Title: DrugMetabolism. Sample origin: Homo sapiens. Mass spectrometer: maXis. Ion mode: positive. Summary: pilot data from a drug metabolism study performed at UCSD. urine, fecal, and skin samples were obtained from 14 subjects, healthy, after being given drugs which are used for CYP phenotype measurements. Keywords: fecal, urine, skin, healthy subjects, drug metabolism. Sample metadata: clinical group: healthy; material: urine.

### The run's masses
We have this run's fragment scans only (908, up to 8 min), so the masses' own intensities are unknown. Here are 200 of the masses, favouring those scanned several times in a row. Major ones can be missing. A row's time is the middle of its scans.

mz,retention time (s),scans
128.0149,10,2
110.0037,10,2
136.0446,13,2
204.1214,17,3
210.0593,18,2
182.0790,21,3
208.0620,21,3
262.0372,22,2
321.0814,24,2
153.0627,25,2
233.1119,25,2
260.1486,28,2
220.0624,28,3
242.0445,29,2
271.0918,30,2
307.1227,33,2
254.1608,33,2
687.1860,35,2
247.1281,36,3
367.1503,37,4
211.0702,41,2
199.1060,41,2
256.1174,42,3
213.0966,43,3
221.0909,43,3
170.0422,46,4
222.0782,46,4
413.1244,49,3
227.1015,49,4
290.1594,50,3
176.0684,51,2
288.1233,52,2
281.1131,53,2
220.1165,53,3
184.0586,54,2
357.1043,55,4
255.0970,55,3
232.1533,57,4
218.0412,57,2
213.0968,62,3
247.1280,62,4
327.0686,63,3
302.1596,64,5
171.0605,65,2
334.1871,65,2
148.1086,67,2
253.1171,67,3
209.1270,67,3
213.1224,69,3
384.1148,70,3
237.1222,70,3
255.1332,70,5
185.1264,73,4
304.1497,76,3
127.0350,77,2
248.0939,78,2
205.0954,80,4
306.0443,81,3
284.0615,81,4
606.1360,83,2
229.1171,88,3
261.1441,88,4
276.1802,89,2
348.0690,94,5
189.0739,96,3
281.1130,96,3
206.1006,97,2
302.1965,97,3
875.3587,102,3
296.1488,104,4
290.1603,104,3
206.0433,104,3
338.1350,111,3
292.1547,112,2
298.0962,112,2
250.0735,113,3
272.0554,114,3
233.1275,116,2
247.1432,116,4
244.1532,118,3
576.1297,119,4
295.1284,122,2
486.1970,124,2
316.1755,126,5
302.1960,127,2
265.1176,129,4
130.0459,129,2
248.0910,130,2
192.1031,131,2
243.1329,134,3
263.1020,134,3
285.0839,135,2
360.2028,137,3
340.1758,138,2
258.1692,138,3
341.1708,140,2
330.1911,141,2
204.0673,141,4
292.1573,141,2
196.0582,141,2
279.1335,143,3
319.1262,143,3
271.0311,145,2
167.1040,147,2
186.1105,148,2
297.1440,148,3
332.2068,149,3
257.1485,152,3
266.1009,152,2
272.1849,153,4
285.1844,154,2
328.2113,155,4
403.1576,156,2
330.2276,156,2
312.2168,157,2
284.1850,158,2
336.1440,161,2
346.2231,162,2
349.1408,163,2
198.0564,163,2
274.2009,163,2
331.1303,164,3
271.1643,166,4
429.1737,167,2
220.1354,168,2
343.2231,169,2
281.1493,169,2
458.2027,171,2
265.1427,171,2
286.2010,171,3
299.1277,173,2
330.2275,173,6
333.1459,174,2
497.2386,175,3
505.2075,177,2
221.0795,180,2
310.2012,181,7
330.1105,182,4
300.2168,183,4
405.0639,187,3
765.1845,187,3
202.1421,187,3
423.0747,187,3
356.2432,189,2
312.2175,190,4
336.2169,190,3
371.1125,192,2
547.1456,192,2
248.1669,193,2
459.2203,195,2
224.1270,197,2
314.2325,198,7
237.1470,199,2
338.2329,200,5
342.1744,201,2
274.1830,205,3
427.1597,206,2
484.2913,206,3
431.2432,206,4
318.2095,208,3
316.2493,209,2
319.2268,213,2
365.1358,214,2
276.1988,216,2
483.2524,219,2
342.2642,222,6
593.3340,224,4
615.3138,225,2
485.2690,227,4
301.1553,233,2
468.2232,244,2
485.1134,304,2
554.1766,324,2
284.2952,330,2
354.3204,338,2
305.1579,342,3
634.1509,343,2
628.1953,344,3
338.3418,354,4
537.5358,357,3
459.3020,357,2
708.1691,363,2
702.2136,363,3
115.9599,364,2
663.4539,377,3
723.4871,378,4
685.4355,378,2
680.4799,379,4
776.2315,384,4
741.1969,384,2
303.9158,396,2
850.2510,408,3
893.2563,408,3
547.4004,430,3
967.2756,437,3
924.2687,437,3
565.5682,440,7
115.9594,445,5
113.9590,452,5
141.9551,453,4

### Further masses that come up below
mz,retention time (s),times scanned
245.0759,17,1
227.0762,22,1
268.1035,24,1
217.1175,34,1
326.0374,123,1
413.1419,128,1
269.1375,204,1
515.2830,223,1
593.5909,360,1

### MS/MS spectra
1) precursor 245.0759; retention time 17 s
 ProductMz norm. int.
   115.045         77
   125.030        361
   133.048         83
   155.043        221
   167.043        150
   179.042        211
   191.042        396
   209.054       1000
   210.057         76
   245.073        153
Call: Fragment formulas: 209.054 C9H9N2O4+, 167.043 C7H7N2O3+, 155.043 C6H7N2O3+. [M+H]+ of C9H12N2O6. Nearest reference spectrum Pseudouridine, OCC1OC(c2cnc(O)nc2O)C(O)C1O; the fit is partial, so an isomer is as likely.

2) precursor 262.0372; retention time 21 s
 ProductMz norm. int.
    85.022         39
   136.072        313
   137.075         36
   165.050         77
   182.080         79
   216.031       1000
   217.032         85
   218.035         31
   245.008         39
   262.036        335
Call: Precursor loses CH2O2 to 216.031. [M+H]+ of C9H11NO6S, probably tyrosine O-sulfate, NC(Cc1ccc(OS(=O)(=O)O)cc1)C(=O)O. Confidence 0.73. Class: Carboxylic acids and derivatives.
Structure candidates for C9H11NO6S [M+H]+, most likely first: tyrosine O-sulfate, NC(Cc1ccc(OS(=O)(=O)O)cc1)C(=O)O 0.73; not listed 0.27

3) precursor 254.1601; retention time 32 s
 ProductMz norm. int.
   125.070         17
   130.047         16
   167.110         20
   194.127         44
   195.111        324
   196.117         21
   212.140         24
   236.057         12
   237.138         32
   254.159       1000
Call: [M+H]+ of C11H19N5O2; a weak lead is Verpacamide A, NC(N)=NCCCC1NC(=O)C2CCCN2C1=O or something close to it. Confidence 0.56.

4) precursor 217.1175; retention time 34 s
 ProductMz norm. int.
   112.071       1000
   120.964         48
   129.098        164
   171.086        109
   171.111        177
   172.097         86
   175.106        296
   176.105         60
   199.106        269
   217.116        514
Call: Precursor loses H2O to 199.106, C2H2O to 175.106, CH2O2 to 171.111. [M+H]+ of C9H16N2O4, probably 2,5-Bis(acetylamino)pentanoic acid, CC(=O)NCCCC(NC(C)=O)C(=O)O. Some main peaks are unassigned, so the spectrum may be mixed.

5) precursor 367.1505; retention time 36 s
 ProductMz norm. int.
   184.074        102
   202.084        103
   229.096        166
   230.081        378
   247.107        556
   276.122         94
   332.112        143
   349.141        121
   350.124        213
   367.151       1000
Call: Precursor loses NH3 to 350.124, H2O to 349.141, H2O + NH3 to 332.112. Fragments: 350.124 C17H20NO7+, 349.141 C17H21N2O6+, 332.112 C17H18NO6+, 247.107 C13H15N2O3+, 230.081 C13H12NO3+, 229.096 C13H13N2O2+. [M+H]+ of C17H22N2O7; probably 1-beta-D-Glucopyranosyl-L-tryptophan, NC(Cc1cn(C2OC(CO)C(O)C(O)C2O)c2ccccc12)C(=O)O or a near isomer. Confidence 0.72.

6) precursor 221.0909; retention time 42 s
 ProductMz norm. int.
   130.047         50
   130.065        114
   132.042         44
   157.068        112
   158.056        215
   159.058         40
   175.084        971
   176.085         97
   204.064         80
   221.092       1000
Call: Precursor loses CH2O2 to 175.084. Tentatively Oxindolylalanine, NC(CC1C(=O)Nc2ccccc21)C(=O)O (C11H12N2O3, [M+H]+). A better scan would help confirm this. Confidence 0.63.
Structure candidates for C11H12N2O3 [M+H]+, most likely first: Oxindolylalanine, NC(CC1C(=O)Nc2ccccc21)C(=O)O 0.63; not listed 0.37

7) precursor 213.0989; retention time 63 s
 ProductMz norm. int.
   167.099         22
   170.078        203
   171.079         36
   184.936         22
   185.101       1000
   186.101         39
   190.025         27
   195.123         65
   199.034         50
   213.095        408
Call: Tentatively CN(C=O)c1c(N)n(C)c(=O)n(C)c1=O (C8H12N4O3, [M+H]+). Confidence 0.58. Class: Diazines. A better scan would help confirm this.
Structure candidates for C8H12N4O3 [M+H]+, most likely first: CN(C=O)c1c(N)n(C)c(=O)n(C)c1=O 0.58; not listed 0.42

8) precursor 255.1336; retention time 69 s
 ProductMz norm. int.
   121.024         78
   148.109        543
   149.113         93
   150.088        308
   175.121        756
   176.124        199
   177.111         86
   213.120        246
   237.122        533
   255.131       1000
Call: Precursor loses H2O to 237.122. [M+H]+ of C12H18N2O4, probably pyrraline, NC(CCCCn1c(C=O)ccc1CO)C(=O)O. Confidence 0.82.
Structure candidates for C12H18N2O4 [M+H]+, most likely first: pyrraline, NC(CCCCn1c(C=O)ccc1CO)C(=O)O 0.82; not listed 0.18

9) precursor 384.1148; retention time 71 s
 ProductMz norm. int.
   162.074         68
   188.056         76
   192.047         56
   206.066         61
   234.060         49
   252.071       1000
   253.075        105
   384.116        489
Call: S-N6-succinyladenosine, C14H17N5O8, [M+H]+, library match (level 2). SMILES OC1C(O)C(CO)OC1n1cnc2c(NC(CC(=O)O)C(=O)O)ncnc21

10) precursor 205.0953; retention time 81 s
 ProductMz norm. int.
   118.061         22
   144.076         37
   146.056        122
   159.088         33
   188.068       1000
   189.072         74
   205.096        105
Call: C11H12N2O2, seen as [M+H]+. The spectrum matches Tryptophan, OC(=O)C(N)Cc1c[nH]c2ccccc12 (MSI level 2). Ambiguous: O=C(O)CNCc1c[nH]c2ccccc12 fits too.

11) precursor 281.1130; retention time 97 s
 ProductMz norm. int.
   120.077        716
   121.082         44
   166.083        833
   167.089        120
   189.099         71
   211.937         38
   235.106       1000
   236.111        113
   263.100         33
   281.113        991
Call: Precursor loses CH2O2 to 235.106. [M+H]+ of C13H16N2O5; probably Asp-Phe, NC(CC(=O)O)C(=O)NC(Cc1ccccc1)C(=O)O or a near isomer. Confidence 0.83.

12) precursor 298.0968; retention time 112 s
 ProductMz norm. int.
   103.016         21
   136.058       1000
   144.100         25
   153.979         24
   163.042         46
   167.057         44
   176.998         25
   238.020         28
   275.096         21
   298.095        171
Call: [M+H]+ of C11H15N5O3S; a weak lead is 5'-methylthioadenosine, CSCC1OC(n2cnc3c(N)ncnc32)C(O)C1O or something close to it. Confidence 0.56.
Structure candidates for C11H15N5O3S [M+H]+, most likely first: 5'-methylthioadenosine, CSCC1OC(n2cnc3c(N)ncnc32)C(O)C1O 0.26; CSC1C(O)C(CO)OC1n1cnc2c(N)ncnc21 0.12; CC1(n2cnc3c(N)ncnc32)OC(CO)C(O)C1S 0.04; not listed 0.58

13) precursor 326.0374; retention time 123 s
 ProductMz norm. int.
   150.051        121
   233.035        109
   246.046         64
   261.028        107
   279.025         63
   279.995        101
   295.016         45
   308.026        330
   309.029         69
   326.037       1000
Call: Precursor loses H2O to 308.026, C2H6O to 279.995. [M+H]+ of C11H11N5O3S2, probably Urothion, CSc1c(C(O)CO)sc2nc3nc(N)[nH]c(=O)c3nc12. Confidence 0.71.
Structure candidates for C11H11N5O3S2 [M+H]+, most likely first: Urothion, CSc1c(C(O)CO)sc2nc3nc(N)[nH]c(=O)c3nc12 0.71; not listed 0.29

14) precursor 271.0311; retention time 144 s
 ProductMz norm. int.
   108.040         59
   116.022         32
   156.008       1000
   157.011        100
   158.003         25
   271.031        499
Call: [M+H]+, C9H10N4O2S2, Cc1nnc(NS(=O)(=O)c2ccc(N)cc2)s1, sulfamethizole [level 2] No standard was run, so an isomer is possible.

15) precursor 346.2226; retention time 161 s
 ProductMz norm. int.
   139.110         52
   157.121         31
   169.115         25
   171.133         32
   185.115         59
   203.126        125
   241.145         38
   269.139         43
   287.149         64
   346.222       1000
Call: Precursor loses C3H9N to 287.149. Tentatively the lipid CAR 10:1;O2 (C17H31NO6, [M+H]+). A better scan would help confirm this. Confidence 0.61.

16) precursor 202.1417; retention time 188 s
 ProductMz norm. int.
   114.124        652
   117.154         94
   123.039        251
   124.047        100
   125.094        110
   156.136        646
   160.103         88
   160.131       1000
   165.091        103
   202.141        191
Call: Precursor loses C2H2O to 160.131, CH2O2 to 156.136. Assigned product ions: 160.131 C8H18NO2+, 156.136 C9H18NO+, 125.094 C8H13O+. Tentatively N-Acetylaminooctanoic acid, CCCCCCC(NC(C)=O)C(=O)O (C10H19NO3, [M+H]+). Confidence 0.67.
Structure candidates for C10H19NO3 [M+H]+, most likely first: N-Acetylaminooctanoic acid, CCCCCCC(NC(C)=O)C(=O)O 0.67; not listed 0.33

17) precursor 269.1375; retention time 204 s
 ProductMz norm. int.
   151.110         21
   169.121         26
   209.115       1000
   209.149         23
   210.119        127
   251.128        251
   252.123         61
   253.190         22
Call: Precursor loses C2H4O2 to 209.115. Tentatively CCCCCc1oc(CCC(=O)O)c(C(=O)O)c1C (C14H20O5, [M+H]+). Confidence 0.61.
Structure candidates for C14H20O5 [M+H]+, most likely first: CCCCCc1oc(CCC(=O)O)c(C(=O)O)c1C 0.61; not listed 0.39

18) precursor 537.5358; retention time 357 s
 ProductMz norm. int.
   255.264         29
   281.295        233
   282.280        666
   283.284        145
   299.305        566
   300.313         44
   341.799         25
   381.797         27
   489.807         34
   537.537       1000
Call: Peaks explained: 299.305 C18H39N2O+, 282.280 C18H36NO+, 281.295 C18H37N2+, 255.264 C17H35O+. [M+H]+ of C34H68N2O2; a weak lead is N-[2-(hexadecanoylamino)ethyl]hexadecanamide, CCCCCCCCCCCCCCCC(=O)NCCNC(=O)CCCCCCCCCCCCCCC or something close to it. Confidence 0.62. Class: Fatty Acyls.

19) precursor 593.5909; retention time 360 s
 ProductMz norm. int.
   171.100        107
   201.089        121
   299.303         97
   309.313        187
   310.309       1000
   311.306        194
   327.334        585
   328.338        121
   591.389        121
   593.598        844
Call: [M+H]+ of C38H76N2O2; a weak lead is CCCCCCCCCCCCCCCCCC(=O)NCCNC(=O)CCCCCCCCCCCCCCCCC or something close to it. A better scan would help confirm this. Confidence 0.64.

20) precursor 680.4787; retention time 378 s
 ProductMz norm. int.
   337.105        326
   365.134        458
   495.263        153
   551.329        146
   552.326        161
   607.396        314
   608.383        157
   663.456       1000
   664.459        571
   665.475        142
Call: [M+NH4]+ of C42H63O4P, probably Tris(2,4-di-tert-butylphenyl)phosphate, CC(C)(C)c1ccc(OP(=O)(Oc2ccc(C(C)(C)C)cc2C(C)(C)C)Oc2ccc(C(C)(C)C)cc2C(C)(C)C)c(C(C)(C)C)c1. Confidence 0.82.
Structure candidates for C42H63O4P [M+NH4]+, most likely first: Tris(2,4-di-tert-butylphenyl)phosphate, CC(C)(C)c1ccc(OP(=O)(Oc2ccc(C(C)(C)C)cc2C(C)(C)C)Oc2ccc(C(C)(C)C)cc2C(C)(C)C)c(C(C)(C)C)c1 0.82; not listed 0.18

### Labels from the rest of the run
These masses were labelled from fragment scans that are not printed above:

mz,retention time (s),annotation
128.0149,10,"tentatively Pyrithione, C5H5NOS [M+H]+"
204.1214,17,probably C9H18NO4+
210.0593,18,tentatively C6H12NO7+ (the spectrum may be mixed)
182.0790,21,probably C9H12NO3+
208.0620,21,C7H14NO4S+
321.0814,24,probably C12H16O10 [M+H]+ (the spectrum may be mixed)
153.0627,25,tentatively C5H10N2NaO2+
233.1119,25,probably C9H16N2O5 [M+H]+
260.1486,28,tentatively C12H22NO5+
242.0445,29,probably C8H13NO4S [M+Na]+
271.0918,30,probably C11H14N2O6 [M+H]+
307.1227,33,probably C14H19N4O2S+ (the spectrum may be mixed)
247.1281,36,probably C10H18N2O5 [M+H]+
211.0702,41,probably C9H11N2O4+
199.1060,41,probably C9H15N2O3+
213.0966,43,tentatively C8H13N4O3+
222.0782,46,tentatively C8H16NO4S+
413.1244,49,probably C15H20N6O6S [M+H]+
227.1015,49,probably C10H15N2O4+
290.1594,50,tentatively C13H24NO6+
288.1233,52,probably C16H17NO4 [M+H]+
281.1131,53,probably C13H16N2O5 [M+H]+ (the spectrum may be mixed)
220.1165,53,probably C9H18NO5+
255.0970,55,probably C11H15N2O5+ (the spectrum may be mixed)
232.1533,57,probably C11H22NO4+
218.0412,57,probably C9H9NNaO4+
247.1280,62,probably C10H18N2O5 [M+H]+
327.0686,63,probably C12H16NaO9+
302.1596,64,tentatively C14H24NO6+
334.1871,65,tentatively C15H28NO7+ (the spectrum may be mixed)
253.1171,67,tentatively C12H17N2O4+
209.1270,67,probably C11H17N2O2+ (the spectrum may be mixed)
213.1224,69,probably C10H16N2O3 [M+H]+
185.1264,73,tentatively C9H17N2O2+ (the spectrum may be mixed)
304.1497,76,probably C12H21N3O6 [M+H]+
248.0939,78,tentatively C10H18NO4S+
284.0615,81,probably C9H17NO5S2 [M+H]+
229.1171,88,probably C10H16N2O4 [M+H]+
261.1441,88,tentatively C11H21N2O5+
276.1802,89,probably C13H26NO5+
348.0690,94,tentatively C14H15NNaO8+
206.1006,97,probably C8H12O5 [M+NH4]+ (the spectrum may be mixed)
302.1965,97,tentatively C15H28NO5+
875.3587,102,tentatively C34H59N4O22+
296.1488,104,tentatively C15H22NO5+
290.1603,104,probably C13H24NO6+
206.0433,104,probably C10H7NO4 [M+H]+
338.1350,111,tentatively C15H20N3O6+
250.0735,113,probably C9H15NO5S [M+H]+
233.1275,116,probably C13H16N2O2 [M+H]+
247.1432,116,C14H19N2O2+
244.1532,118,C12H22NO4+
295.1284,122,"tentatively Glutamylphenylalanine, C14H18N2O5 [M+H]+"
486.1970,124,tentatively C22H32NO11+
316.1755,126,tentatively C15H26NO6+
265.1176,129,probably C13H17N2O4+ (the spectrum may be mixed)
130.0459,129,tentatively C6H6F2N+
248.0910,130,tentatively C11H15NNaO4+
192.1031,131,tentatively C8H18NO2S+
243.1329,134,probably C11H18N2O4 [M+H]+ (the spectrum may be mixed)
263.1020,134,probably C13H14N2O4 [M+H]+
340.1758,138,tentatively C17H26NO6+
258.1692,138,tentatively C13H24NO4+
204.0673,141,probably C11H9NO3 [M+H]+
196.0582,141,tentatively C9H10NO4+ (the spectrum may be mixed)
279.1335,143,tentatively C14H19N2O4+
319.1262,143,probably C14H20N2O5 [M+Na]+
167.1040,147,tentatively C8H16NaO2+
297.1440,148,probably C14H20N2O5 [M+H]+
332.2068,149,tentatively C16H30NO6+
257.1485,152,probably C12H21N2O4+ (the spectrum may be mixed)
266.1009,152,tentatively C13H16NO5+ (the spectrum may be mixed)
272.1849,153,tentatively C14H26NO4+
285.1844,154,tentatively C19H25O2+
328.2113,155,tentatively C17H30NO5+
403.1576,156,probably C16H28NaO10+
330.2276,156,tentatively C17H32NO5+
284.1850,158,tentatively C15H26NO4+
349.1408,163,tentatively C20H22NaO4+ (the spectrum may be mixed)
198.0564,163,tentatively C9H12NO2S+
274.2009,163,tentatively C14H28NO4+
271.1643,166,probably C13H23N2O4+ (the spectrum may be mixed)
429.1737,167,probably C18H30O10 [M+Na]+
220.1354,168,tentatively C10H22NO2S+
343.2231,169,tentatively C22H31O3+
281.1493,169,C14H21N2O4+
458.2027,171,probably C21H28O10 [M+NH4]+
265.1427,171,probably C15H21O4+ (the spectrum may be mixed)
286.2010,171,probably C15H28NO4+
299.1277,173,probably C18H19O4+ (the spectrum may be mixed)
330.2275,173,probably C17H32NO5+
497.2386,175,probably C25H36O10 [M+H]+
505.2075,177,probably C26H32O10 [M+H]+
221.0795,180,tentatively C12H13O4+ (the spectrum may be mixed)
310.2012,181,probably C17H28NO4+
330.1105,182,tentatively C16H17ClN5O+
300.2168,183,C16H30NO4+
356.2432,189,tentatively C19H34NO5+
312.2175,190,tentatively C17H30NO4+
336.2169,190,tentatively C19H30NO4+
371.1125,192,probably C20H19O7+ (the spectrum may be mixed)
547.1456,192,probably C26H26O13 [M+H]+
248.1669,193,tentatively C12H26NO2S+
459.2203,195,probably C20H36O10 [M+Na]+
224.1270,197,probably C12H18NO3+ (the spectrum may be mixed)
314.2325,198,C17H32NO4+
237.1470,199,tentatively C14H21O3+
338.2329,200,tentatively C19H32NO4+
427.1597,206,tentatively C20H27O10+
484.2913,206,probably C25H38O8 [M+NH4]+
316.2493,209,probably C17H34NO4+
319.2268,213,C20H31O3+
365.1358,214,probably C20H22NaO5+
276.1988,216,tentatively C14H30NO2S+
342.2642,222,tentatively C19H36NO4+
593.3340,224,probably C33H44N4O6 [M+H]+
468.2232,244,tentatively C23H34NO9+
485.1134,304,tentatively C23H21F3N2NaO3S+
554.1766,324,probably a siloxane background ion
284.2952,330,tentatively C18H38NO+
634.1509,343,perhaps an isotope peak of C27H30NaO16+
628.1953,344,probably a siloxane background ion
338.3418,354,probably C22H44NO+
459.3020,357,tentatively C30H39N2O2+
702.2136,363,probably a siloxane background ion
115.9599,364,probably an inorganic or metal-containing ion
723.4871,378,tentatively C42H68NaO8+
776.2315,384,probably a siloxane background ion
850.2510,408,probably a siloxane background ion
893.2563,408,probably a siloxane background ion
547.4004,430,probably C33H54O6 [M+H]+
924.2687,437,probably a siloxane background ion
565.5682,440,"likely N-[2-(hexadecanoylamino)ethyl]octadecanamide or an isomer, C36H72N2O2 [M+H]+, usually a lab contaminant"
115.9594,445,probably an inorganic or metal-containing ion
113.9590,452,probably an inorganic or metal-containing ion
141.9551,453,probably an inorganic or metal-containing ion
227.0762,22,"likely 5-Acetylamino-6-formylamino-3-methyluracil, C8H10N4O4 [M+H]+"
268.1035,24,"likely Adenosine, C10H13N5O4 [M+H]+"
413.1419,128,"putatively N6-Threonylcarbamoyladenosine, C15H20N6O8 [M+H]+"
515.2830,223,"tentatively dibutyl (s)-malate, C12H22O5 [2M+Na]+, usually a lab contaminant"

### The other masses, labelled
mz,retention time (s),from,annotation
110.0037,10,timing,probably [M+H-H2O]+ of the molecule that gives 128.0149 (tentatively Pyrithione)
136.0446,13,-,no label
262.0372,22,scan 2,"likely tyrosine O-sulfate, C9H11NO6S [M+H]+"
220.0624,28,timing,probably [M+H]+ of the molecule that gives 242.0445 (C8H13NO4S)
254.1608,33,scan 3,"tentatively Verpacamide A or an isomer, C11H19N5O2 [M+H]+"
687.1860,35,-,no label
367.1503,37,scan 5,"likely 1-beta-D-Glucopyranosyl-L-tryptophan or an isomer, C17H22N2O7 [M+H]+"
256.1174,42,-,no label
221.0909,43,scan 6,"tentatively Oxindolylalanine, C11H12N2O3 [M+H]+"
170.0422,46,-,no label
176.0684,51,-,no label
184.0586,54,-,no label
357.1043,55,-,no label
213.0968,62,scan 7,"tentatively CN(C=O)c1c(N)n(C)c(=O)n(C)c1=O, C8H12N4O3 [M+H]+"
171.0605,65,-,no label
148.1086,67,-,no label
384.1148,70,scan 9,"putatively S-N6-succinyladenosine, C14H17N5O8 [M+H]+"
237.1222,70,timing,probably [M+H-H2O]+ of the molecule that gives 255.1332 (likely pyrraline)
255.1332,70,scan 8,"likely pyrraline, C12H18N2O4 [M+H]+"
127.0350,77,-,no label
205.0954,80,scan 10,"putatively Tryptophan or an isomer, C11H12N2O2 [M+H]+"
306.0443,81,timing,probably [M+Na]+ of the molecule that gives 284.0615 (C9H17NO5S2)
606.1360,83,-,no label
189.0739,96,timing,probably [M+H]+ of the molecule that gives 206.1006 (C8H12O5)
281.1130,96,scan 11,"likely Asp-Phe or an isomer, C13H16N2O5 [M+H]+"
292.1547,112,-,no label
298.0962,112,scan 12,"tentatively 5'-methylthioadenosine or an isomer, C11H15N5O3S [M+H]+"
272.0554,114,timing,probably [M+Na]+ of the molecule that gives 250.0735 (C9H15NO5S)
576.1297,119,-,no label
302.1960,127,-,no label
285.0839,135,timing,probably [M+Na]+ of the molecule that gives 263.1020 (C13H14N2O4)
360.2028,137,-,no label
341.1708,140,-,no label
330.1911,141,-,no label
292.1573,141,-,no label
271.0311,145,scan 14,"putatively sulfamethizole, C9H10N4O2S2 [M+H]+, often an added standard"
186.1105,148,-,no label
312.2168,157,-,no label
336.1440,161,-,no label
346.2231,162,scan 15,"tentatively CAR 10:1;O2, C17H31NO6 [M+H]+"
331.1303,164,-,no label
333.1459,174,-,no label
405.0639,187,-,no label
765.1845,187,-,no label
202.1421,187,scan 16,"tentatively N-Acetylaminooctanoic acid, C10H19NO3 [M+H]+"
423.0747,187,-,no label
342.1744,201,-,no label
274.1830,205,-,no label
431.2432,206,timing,probably [M+H-2H2O]+ of the molecule that gives 484.2913 (C25H38O8)
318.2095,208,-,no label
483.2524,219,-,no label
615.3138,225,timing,probably [M+Na]+ of the molecule that gives 593.3340 (C33H44N4O6)
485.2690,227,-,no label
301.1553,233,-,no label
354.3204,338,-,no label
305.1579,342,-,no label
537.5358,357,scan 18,"tentatively N-[2-(hexadecanoylamino)ethyl]hexadecanamide or an isomer, C34H68N2O2 [M+H]+, usually a lab contaminant"
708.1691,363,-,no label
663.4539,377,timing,"probably [M+H]+ of the molecule that gives 680.4799 (likely Tris(2,4-di-tert-butylphenyl)phosphate), usually a lab contaminant"
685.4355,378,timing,"probably [M+Na]+ of the molecule that gives 680.4799 (likely Tris(2,4-di-tert-butylphenyl)phosphate), usually a lab contaminant"
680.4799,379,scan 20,"likely Tris(2,4-di-tert-butylphenyl)phosphate, C42H63O4P [M+NH4]+, usually a lab contaminant"
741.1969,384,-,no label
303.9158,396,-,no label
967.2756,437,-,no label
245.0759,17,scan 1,"tentatively Pseudouridine or an isomer, C9H12N2O6 [M+H]+"
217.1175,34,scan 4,"likely 2,5-Bis(acetylamino)pentanoic acid, C9H16N2O4 [M+H]+ (the spectrum may be mixed)"
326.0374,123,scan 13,"likely Urothion, C11H11N5O3S2 [M+H]+"
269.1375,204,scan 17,"tentatively CCCCCc1oc(CCC(=O)O)c(C(=O)O)c1C, C14H20O5 [M+H]+"
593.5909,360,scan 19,"tentatively CCCCCCCCCCCCCCCCCC(=O)NCCNC(=O)CCCCCCCCCCCCCCCCC or an isomer, C38H76N2O2 [M+H]+, usually a lab contaminant"

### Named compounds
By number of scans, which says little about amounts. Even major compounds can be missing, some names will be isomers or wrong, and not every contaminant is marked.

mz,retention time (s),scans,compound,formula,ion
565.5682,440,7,"likely N-[2-(hexadecanoylamino)ethyl]octadecanamide or an isomer, usually a lab contaminant",C36H72N2O2,[M+H]+
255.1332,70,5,likely pyrraline,C12H18N2O4,[M+H]+
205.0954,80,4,putatively Tryptophan or an isomer,C11H12N2O2,[M+H]+
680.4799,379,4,"likely Tris(2,4-di-tert-butylphenyl)phosphate, usually a lab contaminant",C42H63O4P,[M+NH4]+
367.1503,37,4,likely 1-beta-D-Glucopyranosyl-L-tryptophan or an isomer,C17H22N2O7,[M+H]+
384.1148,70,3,putatively S-N6-succinyladenosine,C14H17N5O8,[M+H]+
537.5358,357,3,"tentatively N-[2-(hexadecanoylamino)ethyl]hexadecanamide or an isomer, usually a lab contaminant",C34H68N2O2,[M+H]+
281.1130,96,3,likely Asp-Phe or an isomer,C13H16N2O5,[M+H]+
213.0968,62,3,tentatively CN(C=O)c1c(N)n(C)c(=O)n(C)c1=O,C8H12N4O3,[M+H]+
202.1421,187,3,tentatively N-Acetylaminooctanoic acid,C10H19NO3,[M+H]+
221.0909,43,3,tentatively Oxindolylalanine,C11H12N2O3,[M+H]+
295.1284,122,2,tentatively Glutamylphenylalanine,C14H18N2O5,[M+H]+
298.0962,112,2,tentatively 5'-methylthioadenosine or an isomer,C11H15N5O3S,[M+H]+
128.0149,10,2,tentatively Pyrithione,C5H5NOS,[M+H]+
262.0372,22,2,likely tyrosine O-sulfate,C9H11NO6S,[M+H]+
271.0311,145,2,"putatively sulfamethizole, often an added standard",C9H10N4O2S2,[M+H]+
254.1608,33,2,tentatively Verpacamide A or an isomer,C11H19N5O2,[M+H]+
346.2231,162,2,tentatively CAR 10:1;O2,C17H31NO6,[M+H]+
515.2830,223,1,"tentatively dibutyl (s)-malate, usually a lab contaminant",C12H22O5,[2M+Na]+
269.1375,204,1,tentatively CCCCCc1oc(CCC(=O)O)c(C(=O)O)c1C,C14H20O5,[M+H]+
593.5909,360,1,"tentatively CCCCCCCCCCCCCCCCCC(=O)NCCNC(=O)CCCCCCCCCCCCCCCCC or an isomer, usually a lab contaminant",C38H76N2O2,[M+H]+
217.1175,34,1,"likely 2,5-Bis(acetylamino)pentanoic acid (the spectrum may be mixed)",C9H16N2O4,[M+H]+
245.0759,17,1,tentatively Pseudouridine or an isomer,C9H12N2O6,[M+H]+
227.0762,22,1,likely 5-Acetylamino-6-formylamino-3-methyluracil,C8H10N4O4,[M+H]+
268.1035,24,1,likely Adenosine,C10H13N5O4,[M+H]+
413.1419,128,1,putatively N6-Threonylcarbamoyladenosine,C15H20N6O8,[M+H]+
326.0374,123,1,likely Urothion,C11H11N5O3S2,[M+H]+